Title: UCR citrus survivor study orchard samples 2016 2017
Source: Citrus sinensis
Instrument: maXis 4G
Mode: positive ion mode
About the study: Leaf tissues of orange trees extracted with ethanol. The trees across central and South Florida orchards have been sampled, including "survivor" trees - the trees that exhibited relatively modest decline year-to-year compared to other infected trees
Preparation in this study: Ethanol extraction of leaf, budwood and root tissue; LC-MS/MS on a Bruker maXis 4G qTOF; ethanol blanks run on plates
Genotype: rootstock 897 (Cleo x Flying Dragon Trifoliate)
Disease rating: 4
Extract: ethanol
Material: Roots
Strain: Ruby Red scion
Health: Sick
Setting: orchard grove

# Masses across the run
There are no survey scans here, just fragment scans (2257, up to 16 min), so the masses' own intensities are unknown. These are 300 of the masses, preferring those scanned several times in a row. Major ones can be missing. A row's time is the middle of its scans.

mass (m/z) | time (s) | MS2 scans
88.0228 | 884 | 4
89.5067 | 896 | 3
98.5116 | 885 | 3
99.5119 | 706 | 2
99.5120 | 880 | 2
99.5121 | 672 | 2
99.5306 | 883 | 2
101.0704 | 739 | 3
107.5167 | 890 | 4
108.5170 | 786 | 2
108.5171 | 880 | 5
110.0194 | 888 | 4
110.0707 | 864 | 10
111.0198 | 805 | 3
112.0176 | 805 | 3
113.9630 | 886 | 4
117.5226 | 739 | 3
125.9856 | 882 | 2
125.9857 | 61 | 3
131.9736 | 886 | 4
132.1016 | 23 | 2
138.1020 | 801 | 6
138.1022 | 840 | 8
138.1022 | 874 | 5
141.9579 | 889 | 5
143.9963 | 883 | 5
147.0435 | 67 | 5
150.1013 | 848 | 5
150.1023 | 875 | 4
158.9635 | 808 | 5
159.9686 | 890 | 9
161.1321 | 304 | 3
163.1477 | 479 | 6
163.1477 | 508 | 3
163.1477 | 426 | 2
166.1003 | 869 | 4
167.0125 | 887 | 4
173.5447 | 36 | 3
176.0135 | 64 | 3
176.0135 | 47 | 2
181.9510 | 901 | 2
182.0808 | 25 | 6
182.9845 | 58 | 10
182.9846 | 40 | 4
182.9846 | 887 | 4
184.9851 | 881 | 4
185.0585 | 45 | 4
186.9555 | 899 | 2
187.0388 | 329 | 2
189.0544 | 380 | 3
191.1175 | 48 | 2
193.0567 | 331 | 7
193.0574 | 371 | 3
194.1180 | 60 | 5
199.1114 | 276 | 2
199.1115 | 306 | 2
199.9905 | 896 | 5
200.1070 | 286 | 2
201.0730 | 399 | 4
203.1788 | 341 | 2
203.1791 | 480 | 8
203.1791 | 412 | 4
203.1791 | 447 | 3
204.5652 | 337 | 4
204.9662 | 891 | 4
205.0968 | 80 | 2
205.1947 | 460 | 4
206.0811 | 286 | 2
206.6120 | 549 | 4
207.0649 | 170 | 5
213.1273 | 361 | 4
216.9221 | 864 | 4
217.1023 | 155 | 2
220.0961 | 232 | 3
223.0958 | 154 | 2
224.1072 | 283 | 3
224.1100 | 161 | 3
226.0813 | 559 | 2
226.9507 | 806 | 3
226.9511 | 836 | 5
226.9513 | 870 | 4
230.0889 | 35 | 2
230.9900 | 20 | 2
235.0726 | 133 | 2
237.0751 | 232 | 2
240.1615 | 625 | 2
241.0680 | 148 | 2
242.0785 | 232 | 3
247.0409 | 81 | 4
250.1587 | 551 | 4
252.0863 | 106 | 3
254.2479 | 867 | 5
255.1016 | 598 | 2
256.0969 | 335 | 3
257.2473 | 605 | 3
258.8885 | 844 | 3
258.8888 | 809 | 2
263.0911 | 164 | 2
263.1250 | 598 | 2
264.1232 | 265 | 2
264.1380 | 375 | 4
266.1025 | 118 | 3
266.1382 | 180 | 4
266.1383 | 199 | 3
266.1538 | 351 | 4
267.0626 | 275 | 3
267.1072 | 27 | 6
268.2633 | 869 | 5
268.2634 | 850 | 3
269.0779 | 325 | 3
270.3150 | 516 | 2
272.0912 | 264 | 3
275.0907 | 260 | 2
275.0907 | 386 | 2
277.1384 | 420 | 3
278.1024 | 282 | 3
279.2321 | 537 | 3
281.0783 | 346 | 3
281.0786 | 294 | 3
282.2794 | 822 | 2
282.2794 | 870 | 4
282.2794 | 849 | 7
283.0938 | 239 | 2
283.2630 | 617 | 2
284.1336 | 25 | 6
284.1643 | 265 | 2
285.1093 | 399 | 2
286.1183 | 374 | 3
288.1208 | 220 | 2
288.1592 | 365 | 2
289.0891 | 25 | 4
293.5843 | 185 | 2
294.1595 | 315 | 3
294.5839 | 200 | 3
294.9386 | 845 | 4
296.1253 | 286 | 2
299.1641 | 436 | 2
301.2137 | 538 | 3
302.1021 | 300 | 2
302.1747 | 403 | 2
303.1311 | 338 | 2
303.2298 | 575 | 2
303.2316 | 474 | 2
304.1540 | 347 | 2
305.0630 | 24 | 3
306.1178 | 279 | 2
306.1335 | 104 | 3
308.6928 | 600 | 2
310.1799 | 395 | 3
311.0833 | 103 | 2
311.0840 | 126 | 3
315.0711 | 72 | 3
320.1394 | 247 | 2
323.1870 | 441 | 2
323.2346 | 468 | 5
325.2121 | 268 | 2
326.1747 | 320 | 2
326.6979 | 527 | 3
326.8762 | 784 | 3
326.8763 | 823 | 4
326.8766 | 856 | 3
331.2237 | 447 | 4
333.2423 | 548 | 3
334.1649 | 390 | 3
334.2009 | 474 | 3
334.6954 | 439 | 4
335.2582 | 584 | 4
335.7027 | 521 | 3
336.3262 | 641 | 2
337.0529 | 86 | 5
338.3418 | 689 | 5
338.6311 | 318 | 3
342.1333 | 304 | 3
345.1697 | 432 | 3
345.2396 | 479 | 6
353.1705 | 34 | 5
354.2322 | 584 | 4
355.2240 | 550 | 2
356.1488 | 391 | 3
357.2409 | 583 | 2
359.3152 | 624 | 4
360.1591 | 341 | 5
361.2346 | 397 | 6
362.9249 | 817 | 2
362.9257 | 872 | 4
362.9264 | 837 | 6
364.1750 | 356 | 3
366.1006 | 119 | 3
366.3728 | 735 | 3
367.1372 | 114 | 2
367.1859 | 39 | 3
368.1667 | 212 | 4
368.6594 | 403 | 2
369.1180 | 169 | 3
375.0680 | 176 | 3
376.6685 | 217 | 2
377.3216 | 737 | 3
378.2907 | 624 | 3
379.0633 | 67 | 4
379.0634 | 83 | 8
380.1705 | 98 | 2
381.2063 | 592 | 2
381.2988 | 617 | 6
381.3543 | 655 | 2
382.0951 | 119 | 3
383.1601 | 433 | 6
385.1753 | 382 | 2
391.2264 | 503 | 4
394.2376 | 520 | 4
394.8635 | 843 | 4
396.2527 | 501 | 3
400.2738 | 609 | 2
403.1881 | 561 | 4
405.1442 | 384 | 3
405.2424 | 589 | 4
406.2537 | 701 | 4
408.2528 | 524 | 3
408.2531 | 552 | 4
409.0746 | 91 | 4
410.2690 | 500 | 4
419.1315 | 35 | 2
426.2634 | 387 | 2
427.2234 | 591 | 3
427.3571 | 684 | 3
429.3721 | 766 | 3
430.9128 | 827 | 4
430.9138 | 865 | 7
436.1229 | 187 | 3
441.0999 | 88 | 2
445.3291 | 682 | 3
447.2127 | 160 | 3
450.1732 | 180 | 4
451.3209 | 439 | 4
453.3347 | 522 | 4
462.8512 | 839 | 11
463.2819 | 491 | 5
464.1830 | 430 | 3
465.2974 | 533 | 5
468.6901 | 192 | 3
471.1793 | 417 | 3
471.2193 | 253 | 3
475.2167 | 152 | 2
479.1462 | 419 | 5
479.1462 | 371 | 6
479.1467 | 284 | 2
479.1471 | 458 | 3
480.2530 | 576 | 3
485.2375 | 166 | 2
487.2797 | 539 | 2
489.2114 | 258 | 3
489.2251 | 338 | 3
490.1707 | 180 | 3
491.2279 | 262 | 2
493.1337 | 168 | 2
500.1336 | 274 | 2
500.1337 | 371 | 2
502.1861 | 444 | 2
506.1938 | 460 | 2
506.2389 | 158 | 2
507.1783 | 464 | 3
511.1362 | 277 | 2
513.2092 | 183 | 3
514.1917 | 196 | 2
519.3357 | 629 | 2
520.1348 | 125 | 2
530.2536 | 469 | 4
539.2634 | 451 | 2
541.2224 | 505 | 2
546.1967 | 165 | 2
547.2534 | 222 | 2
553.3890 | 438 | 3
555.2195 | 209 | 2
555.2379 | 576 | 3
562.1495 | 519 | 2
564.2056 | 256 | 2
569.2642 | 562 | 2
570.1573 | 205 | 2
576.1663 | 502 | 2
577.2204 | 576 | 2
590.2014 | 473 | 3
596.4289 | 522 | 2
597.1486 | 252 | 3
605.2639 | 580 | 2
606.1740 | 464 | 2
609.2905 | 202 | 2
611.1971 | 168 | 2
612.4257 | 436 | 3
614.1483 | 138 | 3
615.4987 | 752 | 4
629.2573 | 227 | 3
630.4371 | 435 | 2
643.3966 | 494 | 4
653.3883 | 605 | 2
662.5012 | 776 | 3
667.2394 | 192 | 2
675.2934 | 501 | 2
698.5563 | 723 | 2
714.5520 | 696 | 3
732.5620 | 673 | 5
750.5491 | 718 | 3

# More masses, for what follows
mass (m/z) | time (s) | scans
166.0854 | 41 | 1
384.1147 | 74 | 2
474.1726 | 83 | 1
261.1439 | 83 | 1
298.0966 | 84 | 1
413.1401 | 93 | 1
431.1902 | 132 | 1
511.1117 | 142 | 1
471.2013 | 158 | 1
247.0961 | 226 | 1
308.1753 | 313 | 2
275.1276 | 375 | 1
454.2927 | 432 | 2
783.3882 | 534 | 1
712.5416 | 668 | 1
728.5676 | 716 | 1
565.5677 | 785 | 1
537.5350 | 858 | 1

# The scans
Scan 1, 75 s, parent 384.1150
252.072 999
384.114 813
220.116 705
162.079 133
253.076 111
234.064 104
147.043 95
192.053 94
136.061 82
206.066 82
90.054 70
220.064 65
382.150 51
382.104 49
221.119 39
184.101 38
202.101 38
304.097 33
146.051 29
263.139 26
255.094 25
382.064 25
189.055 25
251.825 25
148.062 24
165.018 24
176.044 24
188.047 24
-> [M+H]+ of C14H17N5O8, probably S-N6-succinyladenosine, O=C(O)CC(Nc1ncnc2c1ncn2C1OC(CO)C(O)C1O)C(=O)O.
Ranked candidates for C14H17N5O8 [M+H]+:
  S-N6-succinyladenosine, O=C(O)CC(Nc1ncnc2c1ncn2C1OC(CO)C(O)C1O)C(=O)O, p=80%
  not listed, p=20%
Peak assignments:
  m/z 90.054 C3H8NO2+
  m/z 252.072 C9H10N5O4+ (*n1cnc2c(NC(CC(=O)O)C(=O)O)ncnc21)
  m/z 384.114 precursor

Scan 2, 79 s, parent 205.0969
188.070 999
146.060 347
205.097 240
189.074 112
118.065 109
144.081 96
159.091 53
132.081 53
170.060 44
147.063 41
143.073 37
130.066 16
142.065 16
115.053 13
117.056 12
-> C11H12N2O2, seen as [M+H]+. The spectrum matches Tryptophan, NC(Cc1c[nH]c2ccccc12)C(=O)O (MSI level 2). Ambiguous: O=C(O)CNCc1c[nH]c2ccccc12 fits too. Class: Indoles and derivatives.
Peak assignments:
  m/z 115.053 C9H7+
  m/z 118.065 C8H8N+
  m/z 130.066 C9H8N+
  m/z 132.081 C9H10N+
  m/z 142.065 C10H8N+
  m/z 144.081 C10H10N+
  m/z 146.060 C9H8NO+
  m/z 159.091 C10H11N2+
  m/z 170.060 C11H8NO+
  m/z 188.070 C11H10NO2+
  m/z 205.097 precursor

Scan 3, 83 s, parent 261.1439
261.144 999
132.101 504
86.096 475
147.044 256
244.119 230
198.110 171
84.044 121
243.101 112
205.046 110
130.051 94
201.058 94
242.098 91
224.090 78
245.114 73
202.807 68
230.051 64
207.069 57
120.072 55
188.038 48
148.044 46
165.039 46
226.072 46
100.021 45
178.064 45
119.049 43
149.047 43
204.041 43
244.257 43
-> Tentatively gamma-Glutamylleucine, CC(C)CC(NC(=O)CCC(N)C(=O)O)C(=O)O or a related isomer (C11H20N2O5, [M+H]+). Class: Carboxylic acids and derivatives.
Ranked candidates for C11H20N2O5 [M+H]+:
  gamma-Glutamylleucine, CC(C)CC(NC(=O)CCC(N)C(=O)O)C(=O)O, p=31%
  gamma-Glu-Ile, CCC(C)C(NC(=O)CCC(N)C(=O)O)C(=O)O, p=26%
  2-[[(4S)-4-amino-4-carboxybutanoyl]amino]hexanoic acid, CCCCC(NC(=O)CCC(N)C(=O)O)C(=O)O, p=6%
  not listed, p=37%
Peak assignments:
  m/z 84.044 C4H6NO+
  m/z 86.096 C5H12N+
  m/z 119.049 C8H7O+
  m/z 130.051 C5H8NO3+
  m/z 132.101 C6H14NO2+
  m/z 147.044 C9H7O2+
  m/z 245.114 C10H17N2O5+
  m/z 261.144 precursor

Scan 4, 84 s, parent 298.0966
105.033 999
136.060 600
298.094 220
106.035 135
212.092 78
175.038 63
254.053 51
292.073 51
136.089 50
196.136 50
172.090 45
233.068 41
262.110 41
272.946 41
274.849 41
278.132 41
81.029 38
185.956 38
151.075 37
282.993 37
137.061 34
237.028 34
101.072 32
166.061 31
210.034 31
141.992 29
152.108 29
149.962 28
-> [M+H]+ of C11H15N5O3S, probably 5'-methylthioadenosine, CSCC1OC(n2cnc3c(N)ncnc32)C(O)C1O. A better scan would help confirm this.
Ranked candidates for C11H15N5O3S [M+H]+:
  5'-methylthioadenosine, CSCC1OC(n2cnc3c(N)ncnc32)C(O)C1O, p=74%
  not listed, p=26%
Peak assignments:
  m/z 105.033 C7H5O+
  m/z 136.060 C5H6N5+ protonated adenine
  m/z 172.090 C7H14N3S+
  m/z 212.092 C11H10N5+
  m/z 298.094 precursor

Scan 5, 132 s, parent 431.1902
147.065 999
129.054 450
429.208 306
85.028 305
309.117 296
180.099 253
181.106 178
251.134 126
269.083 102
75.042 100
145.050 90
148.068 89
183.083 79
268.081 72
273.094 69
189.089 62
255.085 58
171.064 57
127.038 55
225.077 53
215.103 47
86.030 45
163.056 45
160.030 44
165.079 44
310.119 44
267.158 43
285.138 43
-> Tentatively 2-Phenylethyl D-rutinoside, CC1OC(OCC2OC(OCCc3ccccc3)C(O)C(O)C2O)C(O)C(O)C1O or a related isomer (C20H30O10, [M+H]+). Class: Organooxygen compounds.
Ranked candidates for C20H30O10 [M+H]+:
  2-Phenylethyl D-rutinoside, CC1OC(OCC2OC(OCCc3ccccc3)C(O)C(O)C2O)C(O)C(O)C1O, p=18%
  not listed, p=82%
Peak assignments:
  m/z 85.028 C4H5O2+
  m/z 127.038 C6H7O3+
  m/z 129.054 C6H9O3+
  m/z 145.050 C6H9O4+
  m/z 147.065 C6H11O4+
  m/z 171.064 C8H11O4+
  m/z 181.106 C7H17O5+
  m/z 225.077 C11H13O5+
  m/z 255.085 C12H15O6+
  m/z 267.158 C15H23O4+
  m/z 273.094 C12H17O7+
  m/z 309.117 C12H21O9+

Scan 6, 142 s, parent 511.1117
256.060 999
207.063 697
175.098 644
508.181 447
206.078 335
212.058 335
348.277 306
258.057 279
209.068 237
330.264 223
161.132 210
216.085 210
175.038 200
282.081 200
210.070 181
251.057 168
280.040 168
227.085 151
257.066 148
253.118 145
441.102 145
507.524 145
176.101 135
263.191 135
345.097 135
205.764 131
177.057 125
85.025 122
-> Tentatively Imidacloprid, O=[N+]([O-])N=C1NCCN1Cc1ccc(Cl)nc1 or a related isomer (C9H10ClN5O2, [2M+H]+). Another ion of the same compound would help confirm this.
Peak assignments:
  m/z 209.068 C7H14ClN2O3+
  m/z 441.102 C15H19Cl2N10O2+

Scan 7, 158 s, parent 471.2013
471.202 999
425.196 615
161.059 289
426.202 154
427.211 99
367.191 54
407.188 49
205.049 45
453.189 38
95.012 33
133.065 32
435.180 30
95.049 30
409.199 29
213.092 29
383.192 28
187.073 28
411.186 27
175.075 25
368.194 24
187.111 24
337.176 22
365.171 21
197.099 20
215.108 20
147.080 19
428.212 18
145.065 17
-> Tentative: Limonin (C26H30O8, [M+H]+), CC1(C)OC2CC(=O)OCC23C1CC(=O)C1(C)C3CCC2(C)C(c3ccoc3)OC(=O)C3OC321, or a close isomer. Class: Lipids and lipid-like molecules > Prenol lipids.
Peak assignments:
  m/z 95.012 C5H3O2+
  m/z 95.049 C6H7O+
  m/z 133.065 C9H9O+
  m/z 145.065 C10H9O+
  m/z 147.080 C10H11O+
  m/z 161.059 C10H9O2+
  m/z 175.075 C11H11O2+
  m/z 205.049 C11H9O4+
  m/z 213.092 C14H13O2+
  m/z 337.176 C22H25O3+
  m/z 365.171 C23H25O4+
  m/z 367.191 C23H27O4+
  m/z 409.199 C25H29O5+
  m/z 425.196 C25H29O6+
  m/z 427.211 C25H31O6+
  m/z 435.180 C26H27O6+
  m/z 453.189 C26H29O7+
  m/z 471.202 precursor

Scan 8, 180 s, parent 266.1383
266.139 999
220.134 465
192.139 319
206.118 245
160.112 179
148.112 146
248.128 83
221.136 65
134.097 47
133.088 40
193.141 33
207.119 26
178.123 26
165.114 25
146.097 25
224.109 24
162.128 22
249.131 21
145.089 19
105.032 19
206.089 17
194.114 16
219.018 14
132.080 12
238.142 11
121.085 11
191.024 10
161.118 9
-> Level 2: C14H19NO4 | [M+H]+ | O=C(COC)N(c1c(C)cccc1C)C(C)C(=O)O No standard was run, so an isomer is possible.
Peak assignments:
  m/z 121.085 C5H13O3+
  m/z 134.097 C9H12N+
  m/z 146.097 C10H12N+
  m/z 148.112 C10H14N+
  m/z 160.112 C11H14N+
  m/z 162.128 C11H16N+
  m/z 178.123 C11H16NO+
  m/z 192.139 C12H18NO+
  m/z 206.118 C12H16NO2+
  m/z 220.134 C13H18NO2+
  m/z 238.142 C13H20NO3+
  m/z 248.128 C14H18NO3+
  m/z 266.139 precursor

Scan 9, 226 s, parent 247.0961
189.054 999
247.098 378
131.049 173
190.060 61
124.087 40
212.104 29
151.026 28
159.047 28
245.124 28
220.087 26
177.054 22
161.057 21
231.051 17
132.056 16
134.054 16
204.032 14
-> Tentatively 7-methoxy-8-(3-oxobutyl)chromen-2-one, COc1ccc2ccc(=O)oc2c1CCC(C)=O or a related isomer (C14H14O4, [M+H]+). Class: Coumarins and derivatives.
Ranked candidates for C14H14O4 [M+H]+:
  7-methoxy-8-(3-oxobutyl)chromen-2-one, COc1ccc2ccc(=O)oc2c1CCC(C)=O, p=42%
  not listed, p=58%
Peak assignments:
  m/z 131.049 C9H7O+
  m/z 189.054 C11H9O3+
  m/z 247.098 precursor

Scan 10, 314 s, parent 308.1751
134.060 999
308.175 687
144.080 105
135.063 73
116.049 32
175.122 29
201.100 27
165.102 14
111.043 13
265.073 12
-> [M+H]+ of C19H21N3O, probably Evodiamide, CNc1ccccc1C(=O)N(C)CCc1c[nH]c2ccccc12.
Ranked candidates for C19H21N3O [M+H]+:
  Evodiamide, CNc1ccccc1C(=O)N(C)CCc1c[nH]c2ccccc12, p=74%
  not listed, p=26%
Peak assignments:
  m/z 134.060 C8H8NO+ (*C(=O)c1ccccc1NC)
  m/z 144.080 C10H10N+ (*CCc1c[nH]c2ccccc12)
  m/z 308.175 precursor

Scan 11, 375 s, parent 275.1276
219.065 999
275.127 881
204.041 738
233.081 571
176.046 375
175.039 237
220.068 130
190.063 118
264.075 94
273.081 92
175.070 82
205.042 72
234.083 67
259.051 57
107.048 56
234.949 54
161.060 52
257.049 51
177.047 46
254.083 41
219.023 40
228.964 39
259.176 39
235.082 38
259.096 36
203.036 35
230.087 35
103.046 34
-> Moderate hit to O-Methylcedrelopsin, O=c1ccc2cc(OC)c(OC)c(CC=C(C)C)c2o1; C16H18O4 as [M+H]+. The formula is firmer than the structure. Compound class: Phenylpropanoids and polyketides > Coumarins and derivatives.
Peak assignments:
  m/z 219.065 C12H11O4+
  m/z 233.081 C13H13O4+
  m/z 275.127 precursor

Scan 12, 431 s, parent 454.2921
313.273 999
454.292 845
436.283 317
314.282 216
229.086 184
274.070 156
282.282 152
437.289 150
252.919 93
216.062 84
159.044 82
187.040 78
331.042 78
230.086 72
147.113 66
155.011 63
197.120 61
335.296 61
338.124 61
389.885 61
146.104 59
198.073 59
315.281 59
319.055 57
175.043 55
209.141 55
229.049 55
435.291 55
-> lysophosphatidylethanolamine; LPE 16:0; C21H44NO7P; [M+H]+.
Peak assignments:
  m/z 159.044 C10H7O2+
  m/z 216.062 C5H15NO6P+
  m/z 313.273 C19H37O3+
  m/z 436.283 C21H43NO6P+
  m/z 454.292 precursor

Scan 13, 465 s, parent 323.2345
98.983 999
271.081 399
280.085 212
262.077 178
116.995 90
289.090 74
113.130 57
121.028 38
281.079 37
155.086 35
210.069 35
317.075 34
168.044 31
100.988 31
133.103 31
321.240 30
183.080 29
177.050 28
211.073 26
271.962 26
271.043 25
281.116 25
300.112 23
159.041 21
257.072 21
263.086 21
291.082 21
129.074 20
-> [M+H]+ of C16H35O4P; best candidate, uncertain: Bis(2-ethylhexyl) phosphate, CCCCC(CC)COP(=O)(O)OCC(CC)CCCC. Class: Organic phosphoric acids and derivatives.
Ranked candidates for C16H35O4P [M+H]+:
  Bis(2-ethylhexyl) phosphate, CCCCC(CC)COP(=O)(O)OCC(CC)CCCC, p=59%
  not listed, p=41%
Peak assignments:
  m/z 98.983 H4O4P+

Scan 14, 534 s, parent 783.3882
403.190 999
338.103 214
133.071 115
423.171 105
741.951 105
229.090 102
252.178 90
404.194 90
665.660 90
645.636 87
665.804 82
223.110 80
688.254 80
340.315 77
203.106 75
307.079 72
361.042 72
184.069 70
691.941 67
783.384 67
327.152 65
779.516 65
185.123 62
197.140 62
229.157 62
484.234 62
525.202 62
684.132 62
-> Tentatively Clausarin, C=CC(C)(C)c1cc2c(O)c3c(c(C(C)(C)C=C)c2oc1=O)OC(C)(C)C=C3 or a related isomer (C24H28O4, [2M+Na]+). Another ion of the same compound would help confirm this.
Peak assignments:
  m/z 203.106 C13H15O2+
  m/z 229.090 C7H17O8+
  m/z 783.384 precursor

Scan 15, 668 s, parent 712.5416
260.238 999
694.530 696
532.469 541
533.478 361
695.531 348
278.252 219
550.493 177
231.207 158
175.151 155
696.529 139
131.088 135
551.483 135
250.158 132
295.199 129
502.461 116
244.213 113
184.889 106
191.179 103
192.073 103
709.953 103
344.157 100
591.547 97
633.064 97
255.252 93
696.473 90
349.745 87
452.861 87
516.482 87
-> A weak lead: HexCer 34:3;O3, C40H73NO9, [M+H]+. A better scan would help confirm this.
Peak assignments:
  m/z 191.179 C14H23+
  m/z 250.158 C18H20N+
  m/z 260.238 C18H30N+
  m/z 502.461 C33H60NO2+
  m/z 532.469 C34H62NO3+
  m/z 533.478 C31H65O6+
  m/z 551.483 C38H63O2+

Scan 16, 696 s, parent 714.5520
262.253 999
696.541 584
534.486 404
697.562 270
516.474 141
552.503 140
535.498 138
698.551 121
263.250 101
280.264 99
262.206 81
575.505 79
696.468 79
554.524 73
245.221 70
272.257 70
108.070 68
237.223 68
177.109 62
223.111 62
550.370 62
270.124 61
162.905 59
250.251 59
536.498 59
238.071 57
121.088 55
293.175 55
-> Probably HexCer 34:2;O3, C40H75NO9, as [M+H]+.
Peak assignments:
  m/z 223.111 C16H15O+
  m/z 238.071 C11H12NO5+
  m/z 250.251 C17H32N+
  m/z 262.253 C18H32N+
  m/z 272.257 C16H34NO2+
  m/z 280.264 C18H34NO+
  m/z 293.175 C17H25O4+
  m/z 516.474 C34H62NO2+
  m/z 534.486 C34H64NO3+
  m/z 536.498 C34H66NO3+
  m/z 575.505 C37H67O4+
  m/z 696.541 C40H74NO8+

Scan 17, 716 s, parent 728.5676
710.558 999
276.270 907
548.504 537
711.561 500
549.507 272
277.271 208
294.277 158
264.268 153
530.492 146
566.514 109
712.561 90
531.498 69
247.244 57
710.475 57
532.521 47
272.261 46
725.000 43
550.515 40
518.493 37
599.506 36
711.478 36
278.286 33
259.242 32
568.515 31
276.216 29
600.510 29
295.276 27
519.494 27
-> [M+H]+ of HexCer 35:2;O3, C41H77NO9.
Peak assignments:
  m/z 264.268 C18H34N+
  m/z 276.270 C19H34N+
  m/z 294.277 C19H36NO+
  m/z 530.492 C35H64NO2+
  m/z 548.504 C35H66NO3+
  m/z 550.515 C35H68NO3+
  m/z 566.514 C35H68NO4+
  m/z 710.558 C41H76NO8+

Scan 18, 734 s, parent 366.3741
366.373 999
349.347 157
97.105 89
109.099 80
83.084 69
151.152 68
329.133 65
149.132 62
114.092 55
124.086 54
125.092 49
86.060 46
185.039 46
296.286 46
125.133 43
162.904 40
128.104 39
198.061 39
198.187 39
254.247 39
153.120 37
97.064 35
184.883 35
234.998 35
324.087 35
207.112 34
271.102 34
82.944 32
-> Probably FA 24:1 amide, C24H47NO, as [M+H]+.

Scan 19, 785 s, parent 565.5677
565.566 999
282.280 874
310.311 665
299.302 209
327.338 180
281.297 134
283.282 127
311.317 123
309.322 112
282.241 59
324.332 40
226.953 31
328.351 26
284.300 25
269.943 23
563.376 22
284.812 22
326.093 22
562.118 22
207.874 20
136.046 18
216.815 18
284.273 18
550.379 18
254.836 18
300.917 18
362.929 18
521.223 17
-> [M+H]+ of C36H72N2O2; probably N-[2-(hexadecanoylamino)ethyl]octadecanamide, CCCCCCCCCCCCCCCCCC(=O)NCCNC(=O)CCCCCCCCCCCCCCC or a near isomer.
Peak assignments:
  m/z 282.241 C17H32NO2+
  m/z 282.280 C18H36NO+
  m/z 299.302 C18H39N2O+
  m/z 310.311 C20H40NO+
  m/z 327.338 C20H43N2O+
  m/z 565.566 precursor

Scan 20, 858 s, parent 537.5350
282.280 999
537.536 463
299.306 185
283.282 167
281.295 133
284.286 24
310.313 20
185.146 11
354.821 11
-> Tentatively N-[2-(hexadecanoylamino)ethyl]hexadecanamide, CCCCCCCCCCCCCCCC(=O)NCCNC(=O)CCCCCCCCCCCCCCC or a related isomer (C34H68N2O2, [M+H]+). Class: Fatty Acyls.
Peak assignments:
  m/z 281.295 C18H37N2+
  m/z 282.280 C18H36NO+
  m/z 299.306 C18H39N2O+
  m/z 537.536 precursor

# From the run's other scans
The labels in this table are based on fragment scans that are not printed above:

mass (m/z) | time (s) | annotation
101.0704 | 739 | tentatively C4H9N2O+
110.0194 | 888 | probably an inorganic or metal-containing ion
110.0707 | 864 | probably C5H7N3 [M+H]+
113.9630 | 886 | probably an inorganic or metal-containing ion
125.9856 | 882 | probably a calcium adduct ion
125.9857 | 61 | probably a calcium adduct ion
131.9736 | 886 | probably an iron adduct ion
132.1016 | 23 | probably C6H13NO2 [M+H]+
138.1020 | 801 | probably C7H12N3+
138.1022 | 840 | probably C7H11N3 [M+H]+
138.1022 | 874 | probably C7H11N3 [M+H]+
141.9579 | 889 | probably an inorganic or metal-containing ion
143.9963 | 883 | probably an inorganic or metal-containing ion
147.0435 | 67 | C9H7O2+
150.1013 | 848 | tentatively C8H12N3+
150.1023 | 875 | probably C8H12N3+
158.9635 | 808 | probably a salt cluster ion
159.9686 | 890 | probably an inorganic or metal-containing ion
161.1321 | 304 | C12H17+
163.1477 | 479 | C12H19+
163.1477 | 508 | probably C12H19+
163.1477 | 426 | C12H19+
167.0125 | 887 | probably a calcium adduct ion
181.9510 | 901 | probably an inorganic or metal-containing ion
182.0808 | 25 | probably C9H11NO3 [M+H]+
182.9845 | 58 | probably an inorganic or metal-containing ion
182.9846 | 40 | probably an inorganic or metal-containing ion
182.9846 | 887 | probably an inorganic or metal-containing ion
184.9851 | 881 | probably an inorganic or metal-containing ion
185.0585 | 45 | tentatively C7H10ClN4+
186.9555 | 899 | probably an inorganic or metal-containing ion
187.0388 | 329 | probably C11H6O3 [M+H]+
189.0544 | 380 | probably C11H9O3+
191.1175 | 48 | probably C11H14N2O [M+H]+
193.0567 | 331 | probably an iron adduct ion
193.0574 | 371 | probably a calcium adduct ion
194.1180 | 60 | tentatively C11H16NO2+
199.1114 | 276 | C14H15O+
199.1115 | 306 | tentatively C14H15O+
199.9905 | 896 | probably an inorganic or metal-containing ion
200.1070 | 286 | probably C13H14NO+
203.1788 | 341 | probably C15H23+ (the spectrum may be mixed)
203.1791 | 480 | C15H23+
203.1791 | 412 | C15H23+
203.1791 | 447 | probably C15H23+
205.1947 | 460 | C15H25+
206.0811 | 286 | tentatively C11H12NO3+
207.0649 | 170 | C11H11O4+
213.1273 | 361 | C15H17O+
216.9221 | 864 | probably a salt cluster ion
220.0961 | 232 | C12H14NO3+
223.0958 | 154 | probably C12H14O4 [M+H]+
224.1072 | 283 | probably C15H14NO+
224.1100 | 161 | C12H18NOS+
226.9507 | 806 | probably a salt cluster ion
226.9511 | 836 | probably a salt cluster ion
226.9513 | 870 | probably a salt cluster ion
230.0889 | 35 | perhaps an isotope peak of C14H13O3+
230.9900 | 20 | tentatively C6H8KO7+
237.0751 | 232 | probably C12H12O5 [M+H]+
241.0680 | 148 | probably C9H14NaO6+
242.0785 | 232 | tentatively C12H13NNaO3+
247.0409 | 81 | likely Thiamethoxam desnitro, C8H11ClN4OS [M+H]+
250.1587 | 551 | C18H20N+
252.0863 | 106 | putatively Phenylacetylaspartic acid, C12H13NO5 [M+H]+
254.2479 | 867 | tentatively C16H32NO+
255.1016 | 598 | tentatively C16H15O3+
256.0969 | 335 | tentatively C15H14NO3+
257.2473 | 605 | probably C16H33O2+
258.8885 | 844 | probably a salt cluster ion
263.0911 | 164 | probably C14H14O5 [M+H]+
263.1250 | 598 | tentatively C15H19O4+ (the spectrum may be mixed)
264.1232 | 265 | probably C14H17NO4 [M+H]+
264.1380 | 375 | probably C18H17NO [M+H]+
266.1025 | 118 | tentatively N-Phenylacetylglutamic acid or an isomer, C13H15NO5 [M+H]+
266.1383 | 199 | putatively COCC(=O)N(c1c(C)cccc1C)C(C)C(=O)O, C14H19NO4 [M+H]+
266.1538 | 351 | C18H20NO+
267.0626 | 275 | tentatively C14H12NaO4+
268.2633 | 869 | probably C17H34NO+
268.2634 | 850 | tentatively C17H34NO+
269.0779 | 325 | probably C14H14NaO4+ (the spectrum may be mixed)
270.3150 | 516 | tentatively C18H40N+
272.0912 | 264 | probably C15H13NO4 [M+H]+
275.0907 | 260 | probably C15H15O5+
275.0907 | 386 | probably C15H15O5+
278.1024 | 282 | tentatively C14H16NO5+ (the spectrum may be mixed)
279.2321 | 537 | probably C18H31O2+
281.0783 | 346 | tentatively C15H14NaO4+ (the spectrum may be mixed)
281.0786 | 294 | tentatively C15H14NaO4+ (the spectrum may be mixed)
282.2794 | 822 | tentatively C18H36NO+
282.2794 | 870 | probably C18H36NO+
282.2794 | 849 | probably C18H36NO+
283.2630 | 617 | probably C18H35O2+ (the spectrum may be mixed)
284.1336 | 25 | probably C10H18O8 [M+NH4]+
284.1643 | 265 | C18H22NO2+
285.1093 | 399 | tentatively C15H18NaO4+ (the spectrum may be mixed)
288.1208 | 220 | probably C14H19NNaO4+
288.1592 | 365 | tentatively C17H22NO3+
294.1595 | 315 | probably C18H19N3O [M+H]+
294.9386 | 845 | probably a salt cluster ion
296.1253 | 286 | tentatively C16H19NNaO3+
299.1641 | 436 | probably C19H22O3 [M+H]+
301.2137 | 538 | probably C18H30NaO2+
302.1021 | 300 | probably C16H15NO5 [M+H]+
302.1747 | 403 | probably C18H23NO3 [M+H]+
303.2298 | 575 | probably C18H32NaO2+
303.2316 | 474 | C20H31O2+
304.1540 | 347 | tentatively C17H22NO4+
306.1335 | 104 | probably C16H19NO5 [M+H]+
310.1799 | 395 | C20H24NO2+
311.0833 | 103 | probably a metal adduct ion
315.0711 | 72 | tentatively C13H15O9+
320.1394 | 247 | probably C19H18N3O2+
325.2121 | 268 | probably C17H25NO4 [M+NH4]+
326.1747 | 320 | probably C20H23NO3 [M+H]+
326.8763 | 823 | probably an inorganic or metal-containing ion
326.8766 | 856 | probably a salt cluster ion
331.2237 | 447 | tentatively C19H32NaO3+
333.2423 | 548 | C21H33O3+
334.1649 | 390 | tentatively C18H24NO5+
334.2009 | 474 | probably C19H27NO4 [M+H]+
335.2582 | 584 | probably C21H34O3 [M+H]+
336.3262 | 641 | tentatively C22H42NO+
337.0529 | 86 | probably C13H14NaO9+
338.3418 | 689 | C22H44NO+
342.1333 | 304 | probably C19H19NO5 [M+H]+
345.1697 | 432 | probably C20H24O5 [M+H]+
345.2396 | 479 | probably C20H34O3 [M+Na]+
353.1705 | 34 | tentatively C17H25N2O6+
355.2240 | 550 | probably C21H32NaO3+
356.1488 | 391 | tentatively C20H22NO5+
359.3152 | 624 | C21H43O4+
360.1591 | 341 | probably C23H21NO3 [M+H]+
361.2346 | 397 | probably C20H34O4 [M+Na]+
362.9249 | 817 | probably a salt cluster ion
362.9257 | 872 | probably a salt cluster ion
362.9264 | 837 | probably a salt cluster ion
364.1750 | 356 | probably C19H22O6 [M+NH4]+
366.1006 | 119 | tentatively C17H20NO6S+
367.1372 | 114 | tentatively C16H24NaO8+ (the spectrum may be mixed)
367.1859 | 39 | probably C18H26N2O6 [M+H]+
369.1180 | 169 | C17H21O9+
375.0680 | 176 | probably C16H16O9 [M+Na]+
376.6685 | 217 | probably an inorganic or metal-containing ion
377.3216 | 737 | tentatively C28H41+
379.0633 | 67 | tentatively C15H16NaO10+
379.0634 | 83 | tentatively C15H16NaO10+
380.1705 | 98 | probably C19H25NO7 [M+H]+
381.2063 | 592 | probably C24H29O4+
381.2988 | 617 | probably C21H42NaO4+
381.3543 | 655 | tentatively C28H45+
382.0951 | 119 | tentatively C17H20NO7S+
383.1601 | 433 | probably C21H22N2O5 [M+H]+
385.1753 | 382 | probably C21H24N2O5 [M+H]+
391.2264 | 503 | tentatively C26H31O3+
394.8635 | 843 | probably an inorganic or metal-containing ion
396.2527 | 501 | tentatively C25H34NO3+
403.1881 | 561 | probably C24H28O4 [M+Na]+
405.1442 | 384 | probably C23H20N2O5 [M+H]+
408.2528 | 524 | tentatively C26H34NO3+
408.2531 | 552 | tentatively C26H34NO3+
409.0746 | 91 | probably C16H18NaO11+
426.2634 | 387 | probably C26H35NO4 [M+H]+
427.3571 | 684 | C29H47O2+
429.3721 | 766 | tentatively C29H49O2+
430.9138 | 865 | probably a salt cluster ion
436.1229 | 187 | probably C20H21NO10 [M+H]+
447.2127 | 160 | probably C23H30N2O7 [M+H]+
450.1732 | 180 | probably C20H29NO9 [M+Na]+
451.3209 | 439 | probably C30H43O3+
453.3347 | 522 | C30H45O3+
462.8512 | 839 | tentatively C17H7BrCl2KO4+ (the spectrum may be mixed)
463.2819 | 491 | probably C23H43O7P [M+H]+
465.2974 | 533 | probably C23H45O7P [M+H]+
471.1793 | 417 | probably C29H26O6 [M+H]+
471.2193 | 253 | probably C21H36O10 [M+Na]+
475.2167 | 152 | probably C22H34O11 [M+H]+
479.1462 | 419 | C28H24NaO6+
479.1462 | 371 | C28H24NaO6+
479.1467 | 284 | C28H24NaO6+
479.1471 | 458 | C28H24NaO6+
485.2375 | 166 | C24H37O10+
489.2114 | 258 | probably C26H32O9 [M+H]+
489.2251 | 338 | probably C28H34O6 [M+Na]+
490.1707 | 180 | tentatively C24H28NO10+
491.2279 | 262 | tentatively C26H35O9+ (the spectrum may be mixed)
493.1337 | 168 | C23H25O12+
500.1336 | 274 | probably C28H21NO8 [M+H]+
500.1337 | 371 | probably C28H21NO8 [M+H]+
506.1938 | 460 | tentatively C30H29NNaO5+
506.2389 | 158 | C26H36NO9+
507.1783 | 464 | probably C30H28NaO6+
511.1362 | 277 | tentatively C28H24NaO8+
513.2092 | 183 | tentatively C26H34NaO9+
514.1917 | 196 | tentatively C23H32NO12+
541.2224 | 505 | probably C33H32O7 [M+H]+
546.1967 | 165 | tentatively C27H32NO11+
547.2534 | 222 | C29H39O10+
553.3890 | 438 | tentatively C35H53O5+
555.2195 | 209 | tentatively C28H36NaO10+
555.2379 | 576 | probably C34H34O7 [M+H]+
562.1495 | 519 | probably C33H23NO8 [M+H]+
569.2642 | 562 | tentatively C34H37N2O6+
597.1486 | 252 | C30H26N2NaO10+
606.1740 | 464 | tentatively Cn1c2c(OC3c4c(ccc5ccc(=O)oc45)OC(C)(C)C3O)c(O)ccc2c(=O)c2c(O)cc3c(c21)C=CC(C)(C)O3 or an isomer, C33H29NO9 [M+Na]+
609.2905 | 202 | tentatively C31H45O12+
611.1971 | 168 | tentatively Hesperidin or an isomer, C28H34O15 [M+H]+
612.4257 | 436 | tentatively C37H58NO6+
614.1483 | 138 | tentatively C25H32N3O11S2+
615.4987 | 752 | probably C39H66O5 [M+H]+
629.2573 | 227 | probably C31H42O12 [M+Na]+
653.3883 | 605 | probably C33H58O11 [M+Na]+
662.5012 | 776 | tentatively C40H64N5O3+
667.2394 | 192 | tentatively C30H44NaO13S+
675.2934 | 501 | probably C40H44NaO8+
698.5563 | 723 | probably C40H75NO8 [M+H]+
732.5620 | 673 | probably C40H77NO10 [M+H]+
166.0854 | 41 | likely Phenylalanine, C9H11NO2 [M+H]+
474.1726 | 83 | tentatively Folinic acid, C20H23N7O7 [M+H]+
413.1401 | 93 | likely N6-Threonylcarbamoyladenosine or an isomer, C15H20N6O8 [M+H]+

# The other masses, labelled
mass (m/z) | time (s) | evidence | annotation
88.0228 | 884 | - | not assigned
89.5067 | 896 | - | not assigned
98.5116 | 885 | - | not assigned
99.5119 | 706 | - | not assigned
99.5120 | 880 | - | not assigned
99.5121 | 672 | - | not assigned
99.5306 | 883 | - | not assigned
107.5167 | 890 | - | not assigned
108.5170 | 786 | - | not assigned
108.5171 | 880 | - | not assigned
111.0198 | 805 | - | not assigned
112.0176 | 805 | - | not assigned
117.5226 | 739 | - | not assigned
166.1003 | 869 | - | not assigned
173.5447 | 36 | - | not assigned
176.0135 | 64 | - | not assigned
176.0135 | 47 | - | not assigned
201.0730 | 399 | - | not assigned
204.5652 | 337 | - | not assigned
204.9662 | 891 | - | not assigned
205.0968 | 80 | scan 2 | putatively Tryptophan or an isomer, C11H12N2O2 [M+H]+
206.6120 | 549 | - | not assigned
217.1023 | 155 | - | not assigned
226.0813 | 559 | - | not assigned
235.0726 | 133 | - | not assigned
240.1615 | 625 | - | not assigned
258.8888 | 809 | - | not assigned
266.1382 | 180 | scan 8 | putatively COCC(=O)N(c1c(C)cccc1C)C(C)C(=O)O, C14H19NO4 [M+H]+
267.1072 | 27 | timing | probably [M+H]+ of the molecule that gives 284.1336 (C10H18O8)
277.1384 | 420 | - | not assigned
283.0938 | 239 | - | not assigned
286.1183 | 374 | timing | probably [M+Na]+ of the molecule that gives 264.1380 (C18H17NO)
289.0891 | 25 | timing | probably [M+Na]+ of the molecule that gives 284.1336 (C10H18O8)
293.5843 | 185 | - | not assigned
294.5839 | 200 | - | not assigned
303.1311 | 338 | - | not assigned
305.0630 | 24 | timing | probably [M+K]+ of the molecule that gives 284.1336 (C10H18O8)
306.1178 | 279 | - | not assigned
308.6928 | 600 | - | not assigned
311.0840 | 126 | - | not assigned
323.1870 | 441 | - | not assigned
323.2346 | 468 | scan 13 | tentatively Bis(2-ethylhexyl) phosphate, C16H35O4P [M+H]+, usually a lab contaminant
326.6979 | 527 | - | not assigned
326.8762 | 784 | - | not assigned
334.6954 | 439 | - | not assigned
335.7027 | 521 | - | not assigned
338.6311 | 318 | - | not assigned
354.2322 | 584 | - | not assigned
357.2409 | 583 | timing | probably [M+Na]+ of the molecule that gives 335.2582 (C21H34O3)
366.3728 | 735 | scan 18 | likely FA 24:1 amide, C24H47NO [M+H]+, usually a lab contaminant
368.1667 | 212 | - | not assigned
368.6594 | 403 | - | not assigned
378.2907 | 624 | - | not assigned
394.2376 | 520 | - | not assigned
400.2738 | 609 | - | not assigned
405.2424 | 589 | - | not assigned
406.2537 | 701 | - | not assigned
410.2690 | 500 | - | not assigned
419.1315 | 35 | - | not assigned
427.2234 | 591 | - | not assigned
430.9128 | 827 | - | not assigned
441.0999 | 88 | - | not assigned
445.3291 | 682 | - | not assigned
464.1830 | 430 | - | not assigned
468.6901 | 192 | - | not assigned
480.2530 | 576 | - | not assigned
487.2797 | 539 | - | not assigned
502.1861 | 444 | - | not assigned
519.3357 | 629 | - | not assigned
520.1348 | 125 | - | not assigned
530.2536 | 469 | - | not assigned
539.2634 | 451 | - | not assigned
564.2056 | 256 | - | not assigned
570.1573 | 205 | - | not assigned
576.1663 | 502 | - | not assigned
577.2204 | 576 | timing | probably [M+Na]+ of the molecule that gives 555.2379 (C34H34O7)
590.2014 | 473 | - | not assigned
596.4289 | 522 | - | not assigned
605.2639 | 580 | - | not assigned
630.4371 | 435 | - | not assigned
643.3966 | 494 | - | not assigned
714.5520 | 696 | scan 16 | likely HexCer 34:2;O3, C40H75NO9 [M+H]+
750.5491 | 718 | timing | probably [M+Na]+ of the molecule that gives 728.5676 (HexCer 35:2;O3)
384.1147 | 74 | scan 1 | likely S-N6-succinyladenosine, C14H17N5O8 [M+H]+
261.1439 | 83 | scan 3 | tentatively gamma-Glutamylleucine or an isomer, C11H20N2O5 [M+H]+
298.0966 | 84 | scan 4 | likely 5'-methylthioadenosine, C11H15N5O3S [M+H]+
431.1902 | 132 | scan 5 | tentatively 2-Phenylethyl D-rutinoside or an isomer, C20H30O10 [M+H]+
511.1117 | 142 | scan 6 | tentatively Imidacloprid or an isomer, C9H10ClN5O2 [2M+H]+
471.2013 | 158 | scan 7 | tentatively Limonin or an isomer, C26H30O8 [M+H]+
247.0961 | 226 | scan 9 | tentatively 7-methoxy-8-(3-oxobutyl)chromen-2-one or an isomer, C14H14O4 [M+H]+
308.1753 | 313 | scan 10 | likely Evodiamide, C19H21N3O [M+H]+
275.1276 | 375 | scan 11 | tentatively O-Methylcedrelopsin or an isomer, C16H18O4 [M+H]+
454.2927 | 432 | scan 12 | LPE 16:0, C21H44NO7P [M+H]+
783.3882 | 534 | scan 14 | tentatively Clausarin or an isomer, C24H28O4 [2M+Na]+
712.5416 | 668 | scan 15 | tentatively HexCer 34:3;O3, C40H73NO9 [M+H]+
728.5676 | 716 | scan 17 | HexCer 35:2;O3, C41H77NO9 [M+H]+
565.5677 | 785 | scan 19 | likely N-[2-(hexadecanoylamino)ethyl]octadecanamide or an isomer, C36H72N2O2 [M+H]+, usually a lab contaminant
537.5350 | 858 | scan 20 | tentatively N-[2-(hexadecanoylamino)ethyl]hexadecanamide or an isomer, C34H68N2O2 [M+H]+, usually a lab contaminant

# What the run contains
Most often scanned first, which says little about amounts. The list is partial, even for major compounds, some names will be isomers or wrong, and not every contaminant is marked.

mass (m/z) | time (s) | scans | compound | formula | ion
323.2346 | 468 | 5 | tentatively Bis(2-ethylhexyl) phosphate, usually a lab contaminant | C16H35O4P | [M+H]+
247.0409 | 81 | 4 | likely Thiamethoxam desnitro | C8H11ClN4OS | [M+H]+
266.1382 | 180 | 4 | putatively COCC(=O)N(c1c(C)cccc1C)C(C)C(=O)O | C14H19NO4 | [M+H]+
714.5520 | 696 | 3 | likely HexCer 34:2;O3 | C40H75NO9 | [M+H]+
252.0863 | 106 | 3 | putatively Phenylacetylaspartic acid | C12H13NO5 | [M+H]+
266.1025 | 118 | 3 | tentatively N-Phenylacetylglutamic acid or an isomer | C13H15NO5 | [M+H]+
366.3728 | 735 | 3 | likely FA 24:1 amide, usually a lab contaminant | C24H47NO | [M+H]+
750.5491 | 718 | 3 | HexCer 35:2;O3 | C41H77NO9 | probably [M+Na]+
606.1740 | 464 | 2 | tentatively Cn1c2c(OC3c4c(ccc5ccc(=O)oc45)OC(C)(C)C3O)c(O)ccc2c(=O)c2c(O)cc3c(c21)C=CC(C)(C)O3 or an isomer | C33H29NO9 | [M+Na]+
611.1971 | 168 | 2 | tentatively Hesperidin or an isomer | C28H34O15 | [M+H]+
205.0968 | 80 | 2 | putatively Tryptophan or an isomer | C11H12N2O2 | [M+H]+
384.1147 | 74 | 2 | likely S-N6-succinyladenosine | C14H17N5O8 | [M+H]+
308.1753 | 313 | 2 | likely Evodiamide | C19H21N3O | [M+H]+
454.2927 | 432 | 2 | LPE 16:0 | C21H44NO7P | [M+H]+
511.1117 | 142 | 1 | tentatively Imidacloprid or an isomer | C9H10ClN5O2 | [2M+H]+
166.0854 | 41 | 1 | likely Phenylalanine | C9H11NO2 | [M+H]+
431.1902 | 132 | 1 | tentatively 2-Phenylethyl D-rutinoside or an isomer | C20H30O10 | [M+H]+
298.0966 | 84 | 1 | likely 5'-methylthioadenosine | C11H15N5O3S | [M+H]+
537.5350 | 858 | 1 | tentatively N-[2-(hexadecanoylamino)ethyl]hexadecanamide or an isomer, usually a lab contaminant | C34H68N2O2 | [M+H]+
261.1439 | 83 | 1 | tentatively gamma-Glutamylleucine or an isomer | C11H20N2O5 | [M+H]+
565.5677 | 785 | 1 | likely N-[2-(hexadecanoylamino)ethyl]octadecanamide or an isomer, usually a lab contaminant | C36H72N2O2 | [M+H]+
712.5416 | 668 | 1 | tentatively HexCer 34:3;O3 | C40H73NO9 | [M+H]+
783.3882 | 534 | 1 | tentatively Clausarin or an isomer | C24H28O4 | [2M+Na]+
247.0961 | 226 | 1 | tentatively 7-methoxy-8-(3-oxobutyl)chromen-2-one or an isomer | C14H14O4 | [M+H]+
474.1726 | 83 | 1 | tentatively Folinic acid | C20H23N7O7 | [M+H]+
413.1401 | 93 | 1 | likely N6-Threonylcarbamoyladenosine or an isomer | C15H20N6O8 | [M+H]+
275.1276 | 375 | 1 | tentatively O-Methylcedrelopsin or an isomer | C16H18O4 | [M+H]+
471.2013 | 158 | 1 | tentatively Limonin or an isomer | C26H30O8 | [M+H]+